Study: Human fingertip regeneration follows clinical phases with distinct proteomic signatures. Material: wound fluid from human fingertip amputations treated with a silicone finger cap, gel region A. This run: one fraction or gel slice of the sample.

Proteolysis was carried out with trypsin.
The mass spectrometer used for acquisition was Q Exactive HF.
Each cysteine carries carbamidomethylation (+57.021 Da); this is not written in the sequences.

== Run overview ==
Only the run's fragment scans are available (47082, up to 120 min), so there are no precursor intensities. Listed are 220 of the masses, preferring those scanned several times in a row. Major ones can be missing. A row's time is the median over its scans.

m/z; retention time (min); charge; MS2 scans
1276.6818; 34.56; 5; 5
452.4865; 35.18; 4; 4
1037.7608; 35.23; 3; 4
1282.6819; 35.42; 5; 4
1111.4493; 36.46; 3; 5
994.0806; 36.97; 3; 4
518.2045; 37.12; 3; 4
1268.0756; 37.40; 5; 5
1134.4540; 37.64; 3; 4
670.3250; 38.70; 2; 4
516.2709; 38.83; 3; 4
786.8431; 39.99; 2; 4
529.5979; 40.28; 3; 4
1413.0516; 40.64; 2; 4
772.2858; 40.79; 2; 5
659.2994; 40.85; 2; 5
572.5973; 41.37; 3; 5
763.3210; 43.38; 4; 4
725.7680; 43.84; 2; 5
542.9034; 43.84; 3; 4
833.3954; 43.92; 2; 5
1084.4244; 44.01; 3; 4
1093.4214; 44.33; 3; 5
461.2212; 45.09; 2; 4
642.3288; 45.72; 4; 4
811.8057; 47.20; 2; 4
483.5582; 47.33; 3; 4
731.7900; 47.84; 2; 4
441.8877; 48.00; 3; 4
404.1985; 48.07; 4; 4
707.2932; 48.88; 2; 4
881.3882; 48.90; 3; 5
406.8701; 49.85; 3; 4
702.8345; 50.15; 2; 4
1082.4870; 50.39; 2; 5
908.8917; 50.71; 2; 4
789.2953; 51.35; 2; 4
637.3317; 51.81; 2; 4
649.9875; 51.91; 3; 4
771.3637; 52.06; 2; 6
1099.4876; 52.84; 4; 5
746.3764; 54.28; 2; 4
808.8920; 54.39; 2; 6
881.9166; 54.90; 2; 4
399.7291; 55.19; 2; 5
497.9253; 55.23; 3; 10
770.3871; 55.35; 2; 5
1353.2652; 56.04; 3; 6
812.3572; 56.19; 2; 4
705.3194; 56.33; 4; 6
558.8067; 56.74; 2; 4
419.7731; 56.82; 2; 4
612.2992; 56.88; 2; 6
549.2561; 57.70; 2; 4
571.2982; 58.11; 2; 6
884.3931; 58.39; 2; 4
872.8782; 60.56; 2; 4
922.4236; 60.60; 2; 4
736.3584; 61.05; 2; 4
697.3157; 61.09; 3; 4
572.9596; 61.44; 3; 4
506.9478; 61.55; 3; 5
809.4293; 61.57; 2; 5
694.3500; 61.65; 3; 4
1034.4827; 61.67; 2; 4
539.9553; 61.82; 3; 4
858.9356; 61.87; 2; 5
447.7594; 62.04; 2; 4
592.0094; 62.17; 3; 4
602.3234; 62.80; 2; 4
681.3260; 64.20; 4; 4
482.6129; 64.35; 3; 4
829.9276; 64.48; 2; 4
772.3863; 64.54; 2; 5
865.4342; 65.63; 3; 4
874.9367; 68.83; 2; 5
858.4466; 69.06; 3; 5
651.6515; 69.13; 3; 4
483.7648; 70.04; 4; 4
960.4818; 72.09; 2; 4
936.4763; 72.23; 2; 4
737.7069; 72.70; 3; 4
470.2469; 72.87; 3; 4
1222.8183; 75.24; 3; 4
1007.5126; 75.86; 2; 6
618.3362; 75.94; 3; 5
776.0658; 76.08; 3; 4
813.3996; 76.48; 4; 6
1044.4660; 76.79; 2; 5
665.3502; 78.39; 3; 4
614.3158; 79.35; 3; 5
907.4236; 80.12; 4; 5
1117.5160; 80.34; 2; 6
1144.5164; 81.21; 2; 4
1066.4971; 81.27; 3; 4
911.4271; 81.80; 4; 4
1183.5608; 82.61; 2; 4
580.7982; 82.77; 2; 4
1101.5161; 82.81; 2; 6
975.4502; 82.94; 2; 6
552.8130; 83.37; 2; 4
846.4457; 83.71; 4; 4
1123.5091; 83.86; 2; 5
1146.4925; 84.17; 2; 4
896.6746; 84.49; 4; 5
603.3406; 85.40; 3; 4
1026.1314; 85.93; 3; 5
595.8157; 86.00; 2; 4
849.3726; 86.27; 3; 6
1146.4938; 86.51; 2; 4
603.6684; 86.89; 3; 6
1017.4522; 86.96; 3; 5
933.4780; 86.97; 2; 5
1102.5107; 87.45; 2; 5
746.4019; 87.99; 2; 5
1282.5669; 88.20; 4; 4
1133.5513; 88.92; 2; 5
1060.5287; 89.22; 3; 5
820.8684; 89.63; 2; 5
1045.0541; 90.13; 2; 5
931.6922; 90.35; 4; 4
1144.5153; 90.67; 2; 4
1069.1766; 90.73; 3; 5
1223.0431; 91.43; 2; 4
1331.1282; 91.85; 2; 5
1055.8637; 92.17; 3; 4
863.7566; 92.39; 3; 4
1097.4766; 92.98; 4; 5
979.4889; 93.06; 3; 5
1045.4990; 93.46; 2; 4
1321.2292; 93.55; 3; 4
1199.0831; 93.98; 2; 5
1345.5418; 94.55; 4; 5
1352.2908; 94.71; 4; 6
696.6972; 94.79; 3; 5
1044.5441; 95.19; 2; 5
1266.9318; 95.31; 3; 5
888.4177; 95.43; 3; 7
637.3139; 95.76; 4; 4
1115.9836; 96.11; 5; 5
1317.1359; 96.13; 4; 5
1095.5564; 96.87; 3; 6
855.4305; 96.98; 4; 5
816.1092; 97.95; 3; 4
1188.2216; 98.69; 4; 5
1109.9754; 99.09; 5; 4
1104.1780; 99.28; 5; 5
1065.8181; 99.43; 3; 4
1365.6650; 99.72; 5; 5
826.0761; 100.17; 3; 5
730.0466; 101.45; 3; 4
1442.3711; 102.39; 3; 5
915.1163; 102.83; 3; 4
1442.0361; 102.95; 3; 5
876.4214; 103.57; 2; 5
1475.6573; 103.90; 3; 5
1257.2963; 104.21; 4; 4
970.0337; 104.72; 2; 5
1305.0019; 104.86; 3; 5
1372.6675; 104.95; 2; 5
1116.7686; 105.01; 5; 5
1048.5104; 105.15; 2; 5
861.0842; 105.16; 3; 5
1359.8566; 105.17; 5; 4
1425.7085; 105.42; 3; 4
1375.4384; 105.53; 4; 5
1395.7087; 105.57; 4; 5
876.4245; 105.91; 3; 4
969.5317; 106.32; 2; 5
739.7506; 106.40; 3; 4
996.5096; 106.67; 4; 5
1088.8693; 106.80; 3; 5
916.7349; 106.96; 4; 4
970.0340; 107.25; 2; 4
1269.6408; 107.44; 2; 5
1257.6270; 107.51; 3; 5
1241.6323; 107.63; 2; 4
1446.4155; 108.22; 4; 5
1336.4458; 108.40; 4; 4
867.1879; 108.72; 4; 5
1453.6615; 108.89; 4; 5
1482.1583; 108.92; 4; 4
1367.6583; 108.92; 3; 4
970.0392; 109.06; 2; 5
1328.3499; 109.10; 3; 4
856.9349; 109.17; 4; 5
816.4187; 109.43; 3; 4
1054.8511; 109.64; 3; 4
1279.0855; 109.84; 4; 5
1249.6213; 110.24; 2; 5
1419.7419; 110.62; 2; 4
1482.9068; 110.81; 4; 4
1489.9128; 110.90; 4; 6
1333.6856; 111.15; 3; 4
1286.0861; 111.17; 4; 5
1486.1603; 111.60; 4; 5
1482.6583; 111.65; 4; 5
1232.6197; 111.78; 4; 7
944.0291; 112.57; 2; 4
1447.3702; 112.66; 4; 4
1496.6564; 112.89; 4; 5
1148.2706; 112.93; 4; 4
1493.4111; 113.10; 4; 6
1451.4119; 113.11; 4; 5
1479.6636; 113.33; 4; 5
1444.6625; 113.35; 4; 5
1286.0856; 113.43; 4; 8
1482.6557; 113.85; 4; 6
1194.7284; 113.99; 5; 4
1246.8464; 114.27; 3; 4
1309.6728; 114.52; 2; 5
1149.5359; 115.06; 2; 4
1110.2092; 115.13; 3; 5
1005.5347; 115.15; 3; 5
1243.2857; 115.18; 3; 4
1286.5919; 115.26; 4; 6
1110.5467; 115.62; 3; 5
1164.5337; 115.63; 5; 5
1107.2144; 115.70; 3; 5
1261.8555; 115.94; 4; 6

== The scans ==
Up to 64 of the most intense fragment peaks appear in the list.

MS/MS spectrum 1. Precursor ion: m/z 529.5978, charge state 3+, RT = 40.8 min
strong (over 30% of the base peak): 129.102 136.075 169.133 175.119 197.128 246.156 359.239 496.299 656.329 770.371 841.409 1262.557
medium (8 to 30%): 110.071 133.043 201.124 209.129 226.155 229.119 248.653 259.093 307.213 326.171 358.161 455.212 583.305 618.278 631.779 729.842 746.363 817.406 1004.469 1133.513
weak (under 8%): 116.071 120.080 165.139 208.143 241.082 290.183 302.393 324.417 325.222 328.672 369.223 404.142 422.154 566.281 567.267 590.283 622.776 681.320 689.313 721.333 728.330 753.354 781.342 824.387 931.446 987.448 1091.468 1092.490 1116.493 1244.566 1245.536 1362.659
Likeliest peptide: KPVEEYANCHLAR
Confidence in the match: high
Source protein: Serotransferrin (TF, P02787)
Identified fragments:
* 175.119 = y1
* 246.156 = y2
* 359.239 = y3
* 496.299 = y4
* 248.653 = y4^2
* 656.329 = y5
* 328.672 = y5^2
* 770.371 = y6
* 841.409 = y7
* 1004.469 = y8
* 1133.513 = y9
* 567.267 = y9^2
* 1262.557 = y10
* 631.779 = y10^2
* 681.320 = y11^2
* 729.842 = y12^2
* 226.155 = b2
* 325.222 = b3
* 583.305 = b5
* 746.363 = b6
* 817.406 = b7
* 931.446 = b8
* 824.387 = y7-NH3
* 987.448 = y8-NH3
* 1116.493 = y9-NH3
* 1245.536 = y10-NH3
* 622.776 = y10-H2O^2
* 721.333 = y12-NH3^2
* 208.143 = b2-H2O
* 209.129 = b2-NH3
* 307.213 = b3-H2O
* 566.281 = b5-NH3
* 169.133 = int PV-CO
* 197.128 = int PV
* 201.124 = int VE-CO
* 229.119 = int VE
* 241.082 = int EE-H2O
* 259.093 = int EE
* 326.171 = int PVE
* 358.161 = int VEE
* 404.142 = int EEY-H2O
* 422.154 = int EEY
* 455.212 = int PVEE
* 618.278 = int PVEEY
* 689.313 = int PVEEYA
* 110.071 = imm(H)
* 133.043 = imm(C(cam))
* 136.075 = imm(Y)

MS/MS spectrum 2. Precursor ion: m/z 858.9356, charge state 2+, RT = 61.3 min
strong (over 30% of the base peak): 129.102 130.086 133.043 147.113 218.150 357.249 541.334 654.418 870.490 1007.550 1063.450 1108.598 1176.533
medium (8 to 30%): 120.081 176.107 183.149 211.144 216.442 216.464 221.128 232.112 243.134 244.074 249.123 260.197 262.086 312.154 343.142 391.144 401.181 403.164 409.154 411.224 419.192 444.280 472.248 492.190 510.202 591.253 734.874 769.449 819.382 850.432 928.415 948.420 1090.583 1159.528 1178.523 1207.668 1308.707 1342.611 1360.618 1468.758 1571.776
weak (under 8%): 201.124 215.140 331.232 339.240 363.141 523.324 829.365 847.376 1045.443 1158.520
Likeliest peptide: FTCTVTHTDLPSPLK
Confidence in the match: high
Source protein: Immunoglobulin heavy constant mu (IGHM, P01871) (or a close relative)
Identified fragments:
* 147.113 = y1
* 260.197 = y2
* 357.249 = y3
* 444.280 = y4
* 541.334 = y5
* 654.418 = y6
* 769.449 = y7
* 870.490 = y8
* 1007.550 = y9
* 1108.598 = y10
* 1207.668 = y11
* 1308.707 = y12
* 734.874 = y13^2
* 249.123 = b2
* 409.154 = b3
* 510.202 = b4
* 847.376 = b7
* 948.420 = b8
* 1063.450 = b9
* 1176.533 = b10
* 1360.618 = b12
* 129.102 = y1-H2O
* 130.086 = y1-NH3
* 339.240 = y3-H2O
* 523.324 = y5-H2O
* 1090.583 = y10-H2O
* 391.144 = b3-H2O
* 492.190 = b4-H2O
* 591.253 = b5-H2O
* 829.365 = b7-H2O
* 1045.443 = b9-H2O
* 1158.520 = b10-H2O
* 1342.611 = b12-H2O
* 221.128 = a2
* 819.382 = a7
* 183.149 = int LP-CO
* 201.124 = int TV
* 211.144 = int LP
* 244.074 = int TC-H2O
* 262.086 = int TC
* 120.081 = imm(F)
* 133.043 = imm(C(cam))

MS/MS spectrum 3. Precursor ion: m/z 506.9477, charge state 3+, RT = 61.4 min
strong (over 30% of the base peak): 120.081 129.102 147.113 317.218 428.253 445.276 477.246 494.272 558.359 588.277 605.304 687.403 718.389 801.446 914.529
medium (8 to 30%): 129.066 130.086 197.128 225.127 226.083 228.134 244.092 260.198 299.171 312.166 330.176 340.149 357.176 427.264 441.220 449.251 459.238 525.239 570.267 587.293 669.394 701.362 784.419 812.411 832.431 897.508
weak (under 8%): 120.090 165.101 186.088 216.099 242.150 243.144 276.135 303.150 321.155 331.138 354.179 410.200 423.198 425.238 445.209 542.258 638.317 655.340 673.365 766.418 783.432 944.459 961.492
Likeliest peptide: KGGSFQLNELQGLK
Confidence in the match: high
Source protein: Lactotransferrin (LTF, P02788)
Identified fragments:
* 147.113 = y1
* 260.198 = y2
* 317.218 = y3
* 445.276 = y4
* 558.359 = y5
* 687.403 = y6
* 801.446 = y7
* 914.529 = y8
* 243.144 = b3
* 330.176 = b4
* 477.246 = b5
* 605.304 = b6
* 718.389 = b7
* 832.431 = b8
* 129.102 = y1-H2O
* 130.086 = y1-NH3
* 427.264 = y4-H2O
* 428.253 = y4-NH3
* 669.394 = y6-H2O
* 783.432 = y7-H2O
* 784.419 = y7-NH3
* 897.508 = y8-NH3
* 449.251 = y8-NH3^2
* 312.166 = b4-H2O
* 459.238 = b5-H2O
* 587.293 = b6-H2O
* 588.277 = b6-NH3
* 701.362 = b7-NH3
* 186.088 = int QG
* 216.099 = int NE-CO
* 226.083 = int NE-H2O
* 228.134 = int LN
* 242.150 = int QL
* 244.092 = int NE
* 276.135 = int FQ
* 299.171 = int LQG
* 357.176 = int LNE
* 120.081 = imm(F)

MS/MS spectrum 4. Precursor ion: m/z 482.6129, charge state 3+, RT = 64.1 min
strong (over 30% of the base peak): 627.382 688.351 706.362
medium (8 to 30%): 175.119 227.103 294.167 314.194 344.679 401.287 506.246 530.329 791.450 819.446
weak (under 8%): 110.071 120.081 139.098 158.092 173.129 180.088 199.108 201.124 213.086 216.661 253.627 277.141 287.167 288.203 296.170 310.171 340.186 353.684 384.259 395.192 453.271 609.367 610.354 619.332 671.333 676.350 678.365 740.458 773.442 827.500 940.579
Likeliest peptide: RHPDLSIPELLR
Confidence in the match: high
Source protein: Afamin (AFM, P43652)
Identified fragments:
* 175.119 = y1
* 288.203 = y2
* 401.287 = y3
* 530.329 = y4
* 627.382 = y5
* 314.194 = y5^2
* 740.458 = y6
* 827.500 = y7
* 940.579 = y8
* 294.167 = b2
* 506.246 = b4
* 253.627 = b4^2
* 619.332 = b5
* 310.171 = b5^2
* 706.362 = b6
* 353.684 = b6^2
* 819.446 = b7
* 158.092 = y1-NH3
* 384.259 = y3-NH3
* 609.367 = y5-H2O
* 610.354 = y5-NH3
* 277.141 = b2-NH3
* 688.351 = b6-H2O
* 344.679 = b6-H2O^2
* 678.365 = a6
* 791.450 = a7
* 173.129 = int LS-CO
* 199.108 = int PE-CO
* 201.124 = int LS
* 213.086 = int PD
* 227.103 = int PE
* 340.186 = int IPE
* 453.271 = int IPEL
* 110.071 = imm(H)

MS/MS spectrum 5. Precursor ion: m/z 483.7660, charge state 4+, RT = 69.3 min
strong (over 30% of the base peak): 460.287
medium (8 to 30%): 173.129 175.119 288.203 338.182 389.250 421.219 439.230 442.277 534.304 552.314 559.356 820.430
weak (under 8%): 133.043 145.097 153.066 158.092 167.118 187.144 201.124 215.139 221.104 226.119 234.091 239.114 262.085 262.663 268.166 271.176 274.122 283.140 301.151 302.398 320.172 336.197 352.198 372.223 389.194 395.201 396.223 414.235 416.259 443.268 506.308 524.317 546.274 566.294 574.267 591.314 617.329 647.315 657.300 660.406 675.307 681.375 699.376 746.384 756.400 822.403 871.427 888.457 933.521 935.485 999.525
Likeliest peptide: SLHTLFGDKLCTVATLR
Confidence in the match: high
Source protein: Albumin (ALB, P02768)
Identified fragments:
* 175.119 = y1
* 288.203 = y2
* 389.250 = y3
* 460.287 = y4
* 559.356 = y5
* 660.406 = y6
* 820.430 = y7
* 933.521 = y8
* 617.329 = y11^2
* 201.124 = b2
* 338.182 = b3
* 439.230 = b4
* 552.314 = b5
* 699.376 = b6
* 756.400 = b7
* 871.427 = b8
* 999.525 = b9
* 158.092 = y1-NH3
* 271.176 = y2-NH3
* 372.223 = y3-NH3
* 442.277 = y4-H2O
* 320.172 = b3-H2O
* 421.219 = b4-H2O
* 534.304 = b5-H2O
* 681.375 = b6-H2O
* 173.129 = a2
* 524.317 = a5
* 187.144 = int TL-CO
* 215.139 = int TL
* 221.104 = int HT-H2O
* 234.091 = int CT-CO
* 239.114 = int HT
* 262.085 = int CT
* 274.122 = int LC
* 301.151 = int GDK
* 352.198 = int LHT
* 414.235 = int GDKL
* 133.043 = imm(C(cam))

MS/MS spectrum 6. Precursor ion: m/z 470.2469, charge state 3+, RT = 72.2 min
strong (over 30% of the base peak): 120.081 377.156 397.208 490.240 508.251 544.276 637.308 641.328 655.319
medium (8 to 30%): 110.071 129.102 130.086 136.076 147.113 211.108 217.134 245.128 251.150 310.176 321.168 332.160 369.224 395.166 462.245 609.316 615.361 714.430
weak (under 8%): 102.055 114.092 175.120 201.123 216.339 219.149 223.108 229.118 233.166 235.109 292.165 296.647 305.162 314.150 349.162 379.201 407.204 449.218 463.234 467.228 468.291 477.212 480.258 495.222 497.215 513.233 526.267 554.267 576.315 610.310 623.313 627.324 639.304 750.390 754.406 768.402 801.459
Likeliest peptide: EQHLFLPFSYK
Confidence in the match: high
Source protein: Apolipoprotein B-100 (APOB, P04114)
Identified fragments:
* 147.113 = y1
* 310.176 = y2
* 397.208 = y3
* 544.276 = y4
* 641.328 = y5
* 321.168 = y5^2
* 754.406 = y6
* 576.315 = y9^2
* 395.166 = b3
* 508.251 = b4
* 655.319 = b5
* 768.402 = b6
* 129.102 = y1-H2O
* 130.086 = y1-NH3
* 292.165 = y2-H2O
* 379.201 = y3-H2O
* 526.267 = y4-H2O
* 623.313 = y5-H2O
* 377.156 = b3-H2O
* 490.240 = b4-H2O
* 637.308 = b5-H2O
* 750.390 = b6-H2O
* 102.055 = a1
* 480.258 = a4
* 627.324 = a5
* 217.134 = int PF-CO
* 235.109 = int FS
* 245.128 = int PF
* 251.150 = int HL
* 314.150 = int PFS-H2O
* 332.160 = int PFS
* 495.222 = int PFSY
* 110.071 = imm(H)
* 120.081 = imm(F)
* 136.076 = imm(Y)

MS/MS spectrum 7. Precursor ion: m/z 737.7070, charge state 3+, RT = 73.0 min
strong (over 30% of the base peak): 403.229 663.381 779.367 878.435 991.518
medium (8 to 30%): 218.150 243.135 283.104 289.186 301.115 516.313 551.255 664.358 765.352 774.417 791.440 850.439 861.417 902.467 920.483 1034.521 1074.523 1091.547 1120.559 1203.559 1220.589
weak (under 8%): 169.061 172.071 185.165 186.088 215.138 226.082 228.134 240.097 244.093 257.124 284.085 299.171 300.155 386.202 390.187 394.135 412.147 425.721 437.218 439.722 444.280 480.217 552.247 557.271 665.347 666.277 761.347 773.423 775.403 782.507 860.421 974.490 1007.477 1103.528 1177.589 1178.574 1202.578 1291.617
Likeliest peptide: LGEHNIDVLEGNEQFINAAK
Confidence in the match: high
Source protein: Trypsin (P00761, Sus scrofa), a common contaminant
Identified fragments:
* 218.150 = y2
* 289.186 = y3
* 403.229 = y4
* 516.313 = y5
* 663.381 = y6
* 791.440 = y7
* 920.483 = y8
* 1034.521 = y9
* 1091.547 = y10
* 1220.589 = y11
* 300.155 = b3
* 437.218 = b4
* 551.255 = b5
* 779.367 = b7
* 390.187 = b7^2
* 878.435 = b8
* 439.722 = b8^2
* 991.518 = b9
* 1120.559 = b10
* 1177.589 = b11
* 1291.617 = b12
* 386.202 = y4-NH3
* 774.417 = y7-NH3
* 902.467 = y8-H2O
* 1074.523 = y10-NH3
* 1202.578 = y11-H2O
* 1203.559 = y11-NH3
* 860.421 = b8-H2O
* 861.417 = b8-NH3
* 974.490 = b9-NH3
* 1103.528 = b10-NH3
* 850.439 = a8
* 172.071 = int GN
* 186.088 = int NA
* 215.138 = int LE-CO
* 226.082 = int NE-H2O
* 228.134 = int NI
* 243.135 = int LE
* 244.093 = int NE
* 257.124 = int NAA
* 283.104 = int EGN-H2O
* 299.171 = int INA
* 301.115 = int EGN
* 480.217 = int HNID

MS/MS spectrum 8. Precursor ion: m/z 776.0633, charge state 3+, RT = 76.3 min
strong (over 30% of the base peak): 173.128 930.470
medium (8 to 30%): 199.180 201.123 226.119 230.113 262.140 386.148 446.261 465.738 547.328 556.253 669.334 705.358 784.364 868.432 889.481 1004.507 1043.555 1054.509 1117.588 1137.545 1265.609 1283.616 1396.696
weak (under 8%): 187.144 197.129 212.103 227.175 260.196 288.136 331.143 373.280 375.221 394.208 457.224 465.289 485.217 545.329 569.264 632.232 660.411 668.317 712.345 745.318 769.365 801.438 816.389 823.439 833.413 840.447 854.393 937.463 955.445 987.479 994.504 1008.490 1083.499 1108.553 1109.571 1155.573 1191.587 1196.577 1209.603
Likeliest peptide: SITCIHGVWTQLPQCVAIDK
Confidence in the match: high
Source protein: Complement factor H (CFH, P08603)
Identified fragments:
* 262.140 = y2
* 375.221 = y3
* 446.261 = y4
* 545.329 = y5
* 705.358 = y6
* 833.413 = y7
* 930.470 = y8
* 465.738 = y8^2
* 1043.555 = y9
* 201.123 = b2
* 712.345 = b6
* 769.365 = b7
* 868.432 = b8
* 1054.509 = b9
* 1283.616 = b11
* 1396.696 = b12
* 816.389 = y7-NH3
* 457.224 = y8-NH3^2
* 1137.545 = b10-H2O
* 1265.609 = b11-H2O
* 173.128 = a2
* 212.103 = int TQ-H2O
* 226.119 = int PQ
* 230.113 = int TQ
* 288.136 = int WT
* 331.143 = int CVA
* 386.148 = int PQC
* 485.217 = int PQCV
* 556.253 = int PQCVA
* 669.334 = int PQCVAI

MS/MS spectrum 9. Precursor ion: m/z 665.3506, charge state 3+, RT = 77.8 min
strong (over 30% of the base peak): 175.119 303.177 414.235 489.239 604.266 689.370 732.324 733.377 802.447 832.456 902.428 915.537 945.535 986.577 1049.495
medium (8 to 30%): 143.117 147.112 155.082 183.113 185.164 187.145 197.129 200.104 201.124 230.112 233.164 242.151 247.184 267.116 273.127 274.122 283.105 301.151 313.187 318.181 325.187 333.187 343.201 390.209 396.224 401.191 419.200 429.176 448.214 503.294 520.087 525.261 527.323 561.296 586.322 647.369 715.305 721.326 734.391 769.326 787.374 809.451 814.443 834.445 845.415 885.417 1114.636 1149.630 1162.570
Likeliest peptide: KVEGTAFVIFGIQDGEQR
Confidence in the match: high
Source protein: Complement C3 (C3, P01024)
Identified fragments:
* 175.119 = y1
* 303.177 = y2
* 489.239 = y4
* 604.266 = y5
* 732.324 = y6
* 845.415 = y7
* 902.428 = y8
* 1049.495 = y9
* 525.261 = y9^2
* 1162.570 = y10
* 414.235 = b4
* 586.322 = b6
* 733.377 = b7
* 832.456 = b8
* 945.535 = b9
* 1149.630 = b11
* 715.305 = y6-NH3
* 885.417 = y8-NH3
* 396.224 = b4-H2O
* 814.443 = b8-H2O
* 230.112 = int GTA
* 242.151 = int IQ
* 318.181 = int AFV

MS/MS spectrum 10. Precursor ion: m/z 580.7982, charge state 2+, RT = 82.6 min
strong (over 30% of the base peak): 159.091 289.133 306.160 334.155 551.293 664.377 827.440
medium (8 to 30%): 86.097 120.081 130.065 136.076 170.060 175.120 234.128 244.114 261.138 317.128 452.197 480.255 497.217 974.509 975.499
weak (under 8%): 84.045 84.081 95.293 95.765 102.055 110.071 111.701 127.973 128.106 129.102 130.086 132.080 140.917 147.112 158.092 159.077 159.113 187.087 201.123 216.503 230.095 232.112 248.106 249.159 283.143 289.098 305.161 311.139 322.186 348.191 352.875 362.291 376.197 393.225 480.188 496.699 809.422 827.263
Likeliest peptide: WFYIASAFR
Confidence in the match: high
Source protein: Alpha-1-acid glycoprotein 1 (ORM1, P02763) (or a close relative)
Identified fragments:
* 175.120 = y1
* 322.186 = y2
* 393.225 = y3
* 480.255 = y4
* 551.293 = y5
* 664.377 = y6
* 827.440 = y7
* 974.509 = y8
* 334.155 = b2
* 497.217 = b3
* 158.092 = y1-NH3
* 305.161 = y2-NH3
* 376.197 = y3-NH3
* 809.422 = y7-H2O
* 306.160 = a2
* 159.077 = int AS
* 283.143 = int FY-CO
* 311.139 = int FY
* 348.191 = int YIA
* 86.097 = imm(L/I)
* 120.081 = imm(F)
* 136.076 = imm(Y)
* 159.091 = imm(W)

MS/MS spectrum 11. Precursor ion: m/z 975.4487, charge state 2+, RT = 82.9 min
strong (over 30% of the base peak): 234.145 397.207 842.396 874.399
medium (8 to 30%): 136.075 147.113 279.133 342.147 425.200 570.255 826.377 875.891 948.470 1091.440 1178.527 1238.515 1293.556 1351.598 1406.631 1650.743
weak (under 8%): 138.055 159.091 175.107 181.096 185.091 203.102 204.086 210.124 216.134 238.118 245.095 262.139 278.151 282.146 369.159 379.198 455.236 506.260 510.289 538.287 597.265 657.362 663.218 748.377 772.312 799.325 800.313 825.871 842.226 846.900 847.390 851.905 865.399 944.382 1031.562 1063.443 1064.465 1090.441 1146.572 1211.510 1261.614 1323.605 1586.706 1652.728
Likeliest peptide: TTPPM[Oxidation]LDS[Formyl]DGSFFLYSK
Confidence in the match: medium
Also possible: TTPPM[Oxidation]LDSDGS[Formyl]FFLYSK (very low)
These differ only in where the modification sits.
Source protein: Immunoglobulin heavy constant gamma 2 (IGHG2, P01859) (or a close relative)
Identified fragments for the leading candidate:
* 147.113 = y1
* 234.145 = y2
* 510.289 = y4
* 657.362 = y5
* 948.470 = y8
* 1178.527 = y10
* 1293.556 = y11
* 1406.631 = y12
* 1650.743 = y14
* 825.871 = y14^2
* 874.399 = y15^2
* 203.102 = b2
* 397.207 = b4
* 216.134 = y2-H2O
* 842.396 = y15-CH4SO^2
* 865.399 = y15-H2O^2
* 185.091 = b2-H2O
* 282.146 = b3-H2O
* 379.198 = b4-H2O
* 175.107 = a2
* 245.095 = int PM[Oxidation]
* 342.147 = int PPM[Oxidation]
* 570.255 = int PPM[Oxidation]LD
* 136.075 = imm(Y)
* 826.377 = y14^2 isotope

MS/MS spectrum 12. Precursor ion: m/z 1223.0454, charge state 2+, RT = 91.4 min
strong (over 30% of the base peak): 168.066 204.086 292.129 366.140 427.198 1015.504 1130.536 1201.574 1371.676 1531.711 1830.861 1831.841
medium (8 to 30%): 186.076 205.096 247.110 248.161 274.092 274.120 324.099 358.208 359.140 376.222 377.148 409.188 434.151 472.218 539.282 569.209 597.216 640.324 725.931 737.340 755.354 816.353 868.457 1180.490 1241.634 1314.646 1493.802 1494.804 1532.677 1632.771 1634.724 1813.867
Likeliest peptide: FGSYCPTTCGIADFLS[Formyl]TYQTK
Confidence in the match: fairly high
Source protein: Fibrinogen gamma chain (FGG, P02679)
Identified fragments:
* 248.161 = y2
* 376.222 = y3
* 539.282 = y4
* 640.324 = y5
* 755.354 = y6
* 868.457 = y7
* 1015.504 = y8
* 1130.536 = y9
* 1201.574 = y10
* 1314.646 = y11
* 1371.676 = y12
* 1531.711 = y13
* 1632.771 = y14
* 1830.861 = y16
* 205.096 = b2
* 292.129 = b3
* 358.208 = y3-H2O
* 737.340 = y6-H2O
* 1813.867 = y16-NH3
* 274.120 = b3-H2O
* 597.216 = b5-H2O
* 324.099 = int YC
* 359.140 = int CPT

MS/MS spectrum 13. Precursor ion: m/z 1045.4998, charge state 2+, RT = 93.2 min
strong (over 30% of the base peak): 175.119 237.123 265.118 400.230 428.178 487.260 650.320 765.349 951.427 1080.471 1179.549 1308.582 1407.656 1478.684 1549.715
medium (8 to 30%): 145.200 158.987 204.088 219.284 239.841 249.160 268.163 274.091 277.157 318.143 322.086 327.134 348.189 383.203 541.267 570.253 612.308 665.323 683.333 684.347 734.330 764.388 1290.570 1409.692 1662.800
Likeliest peptide: TYYIAAVEVEWDYSPQR
Confidence in the match: high
Source protein: Ceruloplasmin (CP, P00450)
Identified fragments:
* 175.119 = y1
* 400.230 = y3
* 487.260 = y4
* 650.320 = y5
* 765.349 = y6
* 951.427 = y7
* 1080.471 = y8
* 1179.549 = y9
* 1308.582 = y10
* 1407.656 = y11
* 1478.684 = y12
* 1549.715 = y13
* 1662.800 = y14
* 265.118 = b2
* 428.178 = b3
* 541.267 = b4
* 612.308 = b5
* 683.333 = b6
* 383.203 = y3-NH3
* 1290.570 = y10-H2O
* 665.323 = b6-H2O
* 764.388 = b7-H2O
* 237.123 = a2
* 327.134 = int YY
* 348.189 = int YIA

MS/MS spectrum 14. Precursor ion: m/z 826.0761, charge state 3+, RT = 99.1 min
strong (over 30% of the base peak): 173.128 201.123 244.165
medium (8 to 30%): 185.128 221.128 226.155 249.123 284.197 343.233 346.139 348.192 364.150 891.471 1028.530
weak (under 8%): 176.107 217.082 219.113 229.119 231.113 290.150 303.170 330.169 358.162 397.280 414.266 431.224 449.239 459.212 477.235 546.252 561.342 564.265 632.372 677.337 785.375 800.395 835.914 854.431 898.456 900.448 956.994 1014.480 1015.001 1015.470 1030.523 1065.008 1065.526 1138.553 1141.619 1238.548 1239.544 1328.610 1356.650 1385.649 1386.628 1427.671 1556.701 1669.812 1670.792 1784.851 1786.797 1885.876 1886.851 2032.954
Likeliest peptide: SLFTDLEAEN[Deamidated]DVLHCVAFAVPK
Confidence in the match: fairly high
Source protein: Alpha-2-macroglobulin (A2M, P01023)
Identified fragments:
* 244.165 = y2
* 343.233 = y3
* 414.266 = y4
* 561.342 = y5
* 632.372 = y6
* 891.471 = y8
* 1028.530 = y9
* 1141.619 = y10
* 800.395 = y14^2
* 1670.792 = y15
* 835.914 = y15^2
* 900.448 = y16^2
* 956.994 = y17^2
* 1014.480 = y18^2
* 1065.008 = y19^2
* 1138.553 = y20^2
* 201.123 = b2
* 348.192 = b3
* 449.239 = b4
* 564.265 = b5
* 677.337 = b6
* 226.155 = y2-H2O
* 431.224 = b4-H2O
* 546.252 = b5-H2O
* 173.128 = a2
* 217.082 = int TD
* 219.113 = int AF
* 221.128 = int FT-CO
* 229.119 = int DL
* 231.113 = int FT-H2O
* 249.123 = int FT
* 290.150 = int AFA
* 346.139 = int FTD-H2O
* 358.162 = int DLE
* 364.150 = int FTD
* 459.212 = int TDLE
* 477.235 = int LFTD

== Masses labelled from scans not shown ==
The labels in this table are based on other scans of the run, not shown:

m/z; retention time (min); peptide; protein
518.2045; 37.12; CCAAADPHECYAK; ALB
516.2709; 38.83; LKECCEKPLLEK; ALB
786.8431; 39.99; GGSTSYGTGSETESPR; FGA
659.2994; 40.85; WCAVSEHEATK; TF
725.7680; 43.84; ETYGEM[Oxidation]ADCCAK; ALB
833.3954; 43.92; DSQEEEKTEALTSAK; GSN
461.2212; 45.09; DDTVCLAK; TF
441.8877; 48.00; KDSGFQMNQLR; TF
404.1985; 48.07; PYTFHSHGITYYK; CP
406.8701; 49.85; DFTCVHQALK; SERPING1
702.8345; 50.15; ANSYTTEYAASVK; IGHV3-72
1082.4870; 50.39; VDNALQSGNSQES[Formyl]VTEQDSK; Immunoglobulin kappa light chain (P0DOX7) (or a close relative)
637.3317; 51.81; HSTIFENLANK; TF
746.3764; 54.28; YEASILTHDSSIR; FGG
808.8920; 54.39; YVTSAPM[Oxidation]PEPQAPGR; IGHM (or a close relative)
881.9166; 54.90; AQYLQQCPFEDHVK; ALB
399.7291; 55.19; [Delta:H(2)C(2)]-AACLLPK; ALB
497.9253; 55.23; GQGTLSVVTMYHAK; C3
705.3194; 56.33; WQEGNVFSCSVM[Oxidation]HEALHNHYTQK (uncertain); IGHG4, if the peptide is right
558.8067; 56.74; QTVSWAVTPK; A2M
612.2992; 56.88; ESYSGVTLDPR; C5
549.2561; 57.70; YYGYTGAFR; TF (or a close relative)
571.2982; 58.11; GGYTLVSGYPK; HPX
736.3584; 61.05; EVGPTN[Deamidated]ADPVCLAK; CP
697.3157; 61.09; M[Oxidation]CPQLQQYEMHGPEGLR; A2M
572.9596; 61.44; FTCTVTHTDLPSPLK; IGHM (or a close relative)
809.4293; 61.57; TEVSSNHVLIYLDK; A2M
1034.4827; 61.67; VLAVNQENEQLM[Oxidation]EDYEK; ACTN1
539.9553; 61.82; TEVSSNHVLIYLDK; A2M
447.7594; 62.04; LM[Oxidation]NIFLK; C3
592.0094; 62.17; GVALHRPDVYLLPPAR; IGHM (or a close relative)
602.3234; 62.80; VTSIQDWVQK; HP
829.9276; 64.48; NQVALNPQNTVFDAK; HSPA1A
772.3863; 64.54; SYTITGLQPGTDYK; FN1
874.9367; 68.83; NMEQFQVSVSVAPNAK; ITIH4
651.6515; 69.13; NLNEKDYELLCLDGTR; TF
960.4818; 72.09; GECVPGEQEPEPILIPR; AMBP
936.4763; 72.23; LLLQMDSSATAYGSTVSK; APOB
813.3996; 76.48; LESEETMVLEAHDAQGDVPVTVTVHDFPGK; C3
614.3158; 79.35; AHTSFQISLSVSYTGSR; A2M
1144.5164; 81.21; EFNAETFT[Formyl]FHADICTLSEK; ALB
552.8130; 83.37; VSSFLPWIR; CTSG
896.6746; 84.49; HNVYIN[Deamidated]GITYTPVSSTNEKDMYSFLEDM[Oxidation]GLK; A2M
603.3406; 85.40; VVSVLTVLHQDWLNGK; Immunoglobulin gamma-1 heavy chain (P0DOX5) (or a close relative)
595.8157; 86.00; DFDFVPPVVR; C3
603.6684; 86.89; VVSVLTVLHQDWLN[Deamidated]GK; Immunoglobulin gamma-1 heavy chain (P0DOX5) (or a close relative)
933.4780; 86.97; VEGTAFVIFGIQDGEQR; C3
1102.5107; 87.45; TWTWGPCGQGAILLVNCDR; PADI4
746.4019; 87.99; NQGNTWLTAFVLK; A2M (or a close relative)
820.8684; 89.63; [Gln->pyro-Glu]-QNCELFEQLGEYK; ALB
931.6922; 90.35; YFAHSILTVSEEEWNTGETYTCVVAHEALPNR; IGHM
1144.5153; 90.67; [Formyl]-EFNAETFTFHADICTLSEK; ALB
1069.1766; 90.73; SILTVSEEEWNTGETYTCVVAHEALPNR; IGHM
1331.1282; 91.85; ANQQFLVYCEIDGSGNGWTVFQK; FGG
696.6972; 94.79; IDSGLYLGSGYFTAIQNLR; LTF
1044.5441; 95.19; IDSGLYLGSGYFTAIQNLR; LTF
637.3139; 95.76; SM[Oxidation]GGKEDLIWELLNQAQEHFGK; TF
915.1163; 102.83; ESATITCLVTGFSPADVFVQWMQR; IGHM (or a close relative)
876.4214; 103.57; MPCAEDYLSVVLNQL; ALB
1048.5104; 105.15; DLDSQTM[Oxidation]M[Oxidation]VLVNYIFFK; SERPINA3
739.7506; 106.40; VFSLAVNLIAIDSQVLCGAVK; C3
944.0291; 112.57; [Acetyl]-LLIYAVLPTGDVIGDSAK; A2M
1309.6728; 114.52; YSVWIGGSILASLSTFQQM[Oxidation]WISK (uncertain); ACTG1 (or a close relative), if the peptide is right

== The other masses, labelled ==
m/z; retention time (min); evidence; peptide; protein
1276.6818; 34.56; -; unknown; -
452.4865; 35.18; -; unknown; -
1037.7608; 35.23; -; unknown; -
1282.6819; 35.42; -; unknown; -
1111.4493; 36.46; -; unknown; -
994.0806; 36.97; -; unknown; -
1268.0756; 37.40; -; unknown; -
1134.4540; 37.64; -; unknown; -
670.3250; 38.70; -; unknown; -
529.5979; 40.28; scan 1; KPVEEYANCHLAR; TF
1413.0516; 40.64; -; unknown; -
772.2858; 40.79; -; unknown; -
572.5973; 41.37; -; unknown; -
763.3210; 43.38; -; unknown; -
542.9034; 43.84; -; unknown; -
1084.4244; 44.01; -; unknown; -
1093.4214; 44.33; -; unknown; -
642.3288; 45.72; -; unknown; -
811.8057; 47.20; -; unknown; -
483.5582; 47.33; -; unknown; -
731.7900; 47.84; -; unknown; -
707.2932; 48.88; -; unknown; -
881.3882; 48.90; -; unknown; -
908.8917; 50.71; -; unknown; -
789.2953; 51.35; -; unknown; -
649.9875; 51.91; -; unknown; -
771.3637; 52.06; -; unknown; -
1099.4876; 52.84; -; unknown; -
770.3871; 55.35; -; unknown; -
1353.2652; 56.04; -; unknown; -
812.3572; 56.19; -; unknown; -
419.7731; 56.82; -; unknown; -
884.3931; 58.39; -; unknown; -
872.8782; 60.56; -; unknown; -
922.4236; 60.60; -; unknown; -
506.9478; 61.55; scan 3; KGGSFQLNELQGLK; LTF
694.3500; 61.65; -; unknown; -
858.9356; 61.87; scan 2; FTCTVTHTDLPSPLK; IGHM (or a close relative)
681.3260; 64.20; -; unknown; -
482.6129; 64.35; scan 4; RHPDLSIPELLR; AFM
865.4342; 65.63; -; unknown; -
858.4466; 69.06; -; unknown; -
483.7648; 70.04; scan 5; SLHTLFGDKLCTVATLR; ALB
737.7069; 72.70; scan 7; LGEHNIDVLEGNEQFINAAK; Trypsin (P00761) of Sus scrofa, a contaminant
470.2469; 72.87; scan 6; EQHLFLPFSYK; APOB
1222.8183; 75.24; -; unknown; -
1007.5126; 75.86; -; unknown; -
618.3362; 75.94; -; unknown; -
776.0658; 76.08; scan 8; SITCIHGVWTQLPQCVAIDK; CFH
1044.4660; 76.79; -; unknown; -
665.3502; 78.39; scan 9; KVEGTAFVIFGIQDGEQR; C3
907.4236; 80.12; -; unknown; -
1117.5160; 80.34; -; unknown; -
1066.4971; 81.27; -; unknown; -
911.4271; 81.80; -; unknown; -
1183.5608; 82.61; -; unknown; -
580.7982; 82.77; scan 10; WFYIASAFR; ORM1 (or a close relative)
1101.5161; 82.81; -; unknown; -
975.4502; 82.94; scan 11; TTPPM[Oxidation]LDS[Formyl]DGSFFLYSK (site uncertain); IGHG2 (or a close relative)
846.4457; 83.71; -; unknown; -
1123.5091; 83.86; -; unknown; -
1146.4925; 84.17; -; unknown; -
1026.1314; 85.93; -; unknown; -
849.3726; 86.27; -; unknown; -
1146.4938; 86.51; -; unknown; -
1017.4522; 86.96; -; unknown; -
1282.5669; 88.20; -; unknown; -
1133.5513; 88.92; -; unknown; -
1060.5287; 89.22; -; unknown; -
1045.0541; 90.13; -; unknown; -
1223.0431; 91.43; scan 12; FGSYCPTTCGIADFLS[Formyl]TYQTK; FGG
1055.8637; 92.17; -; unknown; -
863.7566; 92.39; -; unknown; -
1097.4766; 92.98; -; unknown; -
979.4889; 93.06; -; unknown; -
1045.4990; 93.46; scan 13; TYYIAAVEVEWDYSPQR; CP
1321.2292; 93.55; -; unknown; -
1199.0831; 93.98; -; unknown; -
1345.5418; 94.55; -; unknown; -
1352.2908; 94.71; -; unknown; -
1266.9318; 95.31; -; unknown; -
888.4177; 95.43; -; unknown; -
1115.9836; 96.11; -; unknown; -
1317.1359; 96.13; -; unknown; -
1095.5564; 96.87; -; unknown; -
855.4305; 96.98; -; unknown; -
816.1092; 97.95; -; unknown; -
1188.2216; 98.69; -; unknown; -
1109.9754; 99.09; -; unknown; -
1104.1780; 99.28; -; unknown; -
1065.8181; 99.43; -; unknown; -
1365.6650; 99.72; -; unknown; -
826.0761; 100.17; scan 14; SLFTDLEAEN[Deamidated]DVLHCVAFAVPK; A2M
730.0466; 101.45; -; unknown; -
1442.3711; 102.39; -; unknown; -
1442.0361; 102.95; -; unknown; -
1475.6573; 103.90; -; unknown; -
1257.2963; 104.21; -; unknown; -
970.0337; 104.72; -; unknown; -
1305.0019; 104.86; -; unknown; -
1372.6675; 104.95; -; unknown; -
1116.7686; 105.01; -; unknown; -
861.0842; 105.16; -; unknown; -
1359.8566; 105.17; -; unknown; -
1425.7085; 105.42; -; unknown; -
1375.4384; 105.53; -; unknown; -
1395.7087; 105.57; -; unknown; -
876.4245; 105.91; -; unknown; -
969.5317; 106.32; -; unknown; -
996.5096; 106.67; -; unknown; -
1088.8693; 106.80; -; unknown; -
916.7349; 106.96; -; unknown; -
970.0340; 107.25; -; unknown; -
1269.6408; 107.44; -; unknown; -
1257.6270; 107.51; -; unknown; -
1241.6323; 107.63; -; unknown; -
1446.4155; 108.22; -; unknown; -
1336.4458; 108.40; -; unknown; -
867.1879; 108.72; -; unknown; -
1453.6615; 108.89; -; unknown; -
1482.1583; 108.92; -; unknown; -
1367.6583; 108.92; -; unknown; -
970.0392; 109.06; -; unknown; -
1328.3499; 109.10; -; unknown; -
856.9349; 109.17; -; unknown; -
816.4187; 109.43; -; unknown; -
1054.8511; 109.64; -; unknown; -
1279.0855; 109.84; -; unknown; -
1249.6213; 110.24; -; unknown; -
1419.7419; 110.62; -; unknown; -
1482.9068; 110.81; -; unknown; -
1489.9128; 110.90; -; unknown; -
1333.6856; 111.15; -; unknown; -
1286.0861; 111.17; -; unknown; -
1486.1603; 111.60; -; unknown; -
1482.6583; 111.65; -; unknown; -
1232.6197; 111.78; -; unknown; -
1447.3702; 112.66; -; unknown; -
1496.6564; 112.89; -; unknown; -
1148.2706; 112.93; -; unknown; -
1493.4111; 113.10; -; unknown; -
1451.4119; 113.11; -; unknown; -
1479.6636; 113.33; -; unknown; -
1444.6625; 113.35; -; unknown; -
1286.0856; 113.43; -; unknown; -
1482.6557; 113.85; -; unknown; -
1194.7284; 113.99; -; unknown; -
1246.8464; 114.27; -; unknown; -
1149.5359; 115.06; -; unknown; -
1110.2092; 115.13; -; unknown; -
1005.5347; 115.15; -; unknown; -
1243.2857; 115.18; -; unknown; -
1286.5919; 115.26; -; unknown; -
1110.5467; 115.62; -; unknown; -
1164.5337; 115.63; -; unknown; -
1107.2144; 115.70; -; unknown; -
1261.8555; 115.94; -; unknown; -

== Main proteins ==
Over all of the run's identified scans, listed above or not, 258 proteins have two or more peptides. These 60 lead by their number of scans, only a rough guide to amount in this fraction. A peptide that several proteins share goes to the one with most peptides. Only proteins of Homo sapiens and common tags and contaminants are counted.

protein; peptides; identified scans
Albumin (ALB, P02768); 136; 1806
Alpha-2-macroglobulin (A2M, P01023); 166; 1456
Serotransferrin (TF, P02787); 121; 946
Apolipoprotein B-100 (APOB, P04114); 233; 559
Complement C3 (C3, P01024); 111; 422
Lactotransferrin (LTF, P02788); 60; 323
Complement factor H (CFH, P08603); 73; 272
Fibrinogen gamma chain (FGG, P02679); 47; 255
Alpha-1-antitrypsin (SERPINA1, P01009); 46; 234
Fibronectin (FN1, P02751); 90; 233
Immunoglobulin heavy constant mu (IGHM, P01871); 32; 228
Ceruloplasmin (CP, P00450); 59; 208
Immunoglobulin gamma-1 heavy chain (P0DOX5); 32; 183
Hemopexin (HPX, P02790); 36; 175
Plasminogen (PLG, P00747); 55; 137
Complement C4-B (C4B, P0C0L5); 62; 136
Plasma protease C1 inhibitor (SERPING1, P05155); 25; 123
Immunoglobulin heavy constant gamma 2 (IGHG2, P01859); 13; 121
Alpha-actinin-1 (ACTN1, P12814); 48; 113
Complement C5 (C5, P01031); 54; 102
Afamin (AFM, P43652); 33; 91
Inter-alpha-trypsin inhibitor heavy chain H4 (ITIH4, Q14624); 34; 90
Gelsolin (GSN, P06396); 32; 90
Myosin-9 (MYH9, P35579); 63; 88
Inter-alpha-trypsin inhibitor heavy chain H1 (ITIH1, P19827); 26; 86
Trypsin (P00761, Sus scrofa), a common contaminant; 16; 75
Matrix metalloproteinase-9 (MMP9, P14780); 31; 73
Inter-alpha-trypsin inhibitor heavy chain H2 (ITIH2, P19823); 30; 72
Alpha-1-antichymotrypsin (SERPINA3, P01011); 24; 71
Neutrophil elastase (ELANE, P08246); 22; 68
Immunoglobulin kappa light chain (P0DOX7) (or a close relative); 10; 68
C4b-binding protein alpha chain (C4BPA, P04003); 27; 67
Glycogen phosphorylase, liver form (PYGL, P06737); 39; 64
Immunoglobulin heavy constant alpha 1 (IGHA1, P01876); 12; 59
Complement factor B (CFB, P00751); 29; 55
Antithrombin-III (SERPINC1, P01008); 24; 52
Alpha-1B-glycoprotein (A1BG, P04217); 15; 52
Ras GTPase-activating-like protein IQGAP1 (IQGAP1, P46940); 36; 42
Spectrin alpha chain, erythrocytic 1 (SPTA1, P02549); 36; 42
Complement C1s subcomponent (C1S, P09871); 24; 41
Prothrombin (F2, P00734); 22; 41
Collagen alpha-3(VI) chain (COL6A3, P12111); 35; 40
Vinculin (VCL, P18206); 31; 40
Moesin (MSN, P26038); 27; 39
Immunoglobulin lambda constant 2 (IGLC2, P0DOY2) (or a close relative); 4; 39
Talin-1 (TLN1, Q9Y490); 34; 38
Spectrin beta chain, erythrocytic (SPTB, P11277); 30; 35
Alpha-actinin-4 (ACTN4, O43707); 20; 35
Fibrinogen alpha chain (FGA, P02671); 20; 35
Complement C1r subcomponent (C1R, P00736); 21; 34
Integrin alpha-M (ITGAM, P11215); 26; 33
Haptoglobin (HP, P00738); 16; 33
Vitamin D-binding protein (GC, P02774); 16; 33
Filamin-A (FLNA, P21333); 28; 32
Coagulation factor XIII B chain (F13B, P05160); 23; 30
Immunoglobulin delta heavy chain (P0DOX3) (or a close relative); 15; 30
Hemoglobin subunit beta (HBB, P68871); 12; 30
Tenascin-X (TNXB, P22105); 26; 29
Complement component C6 (C6, P13671); 21; 29
Complement component C7 (C7, P10643); 19; 29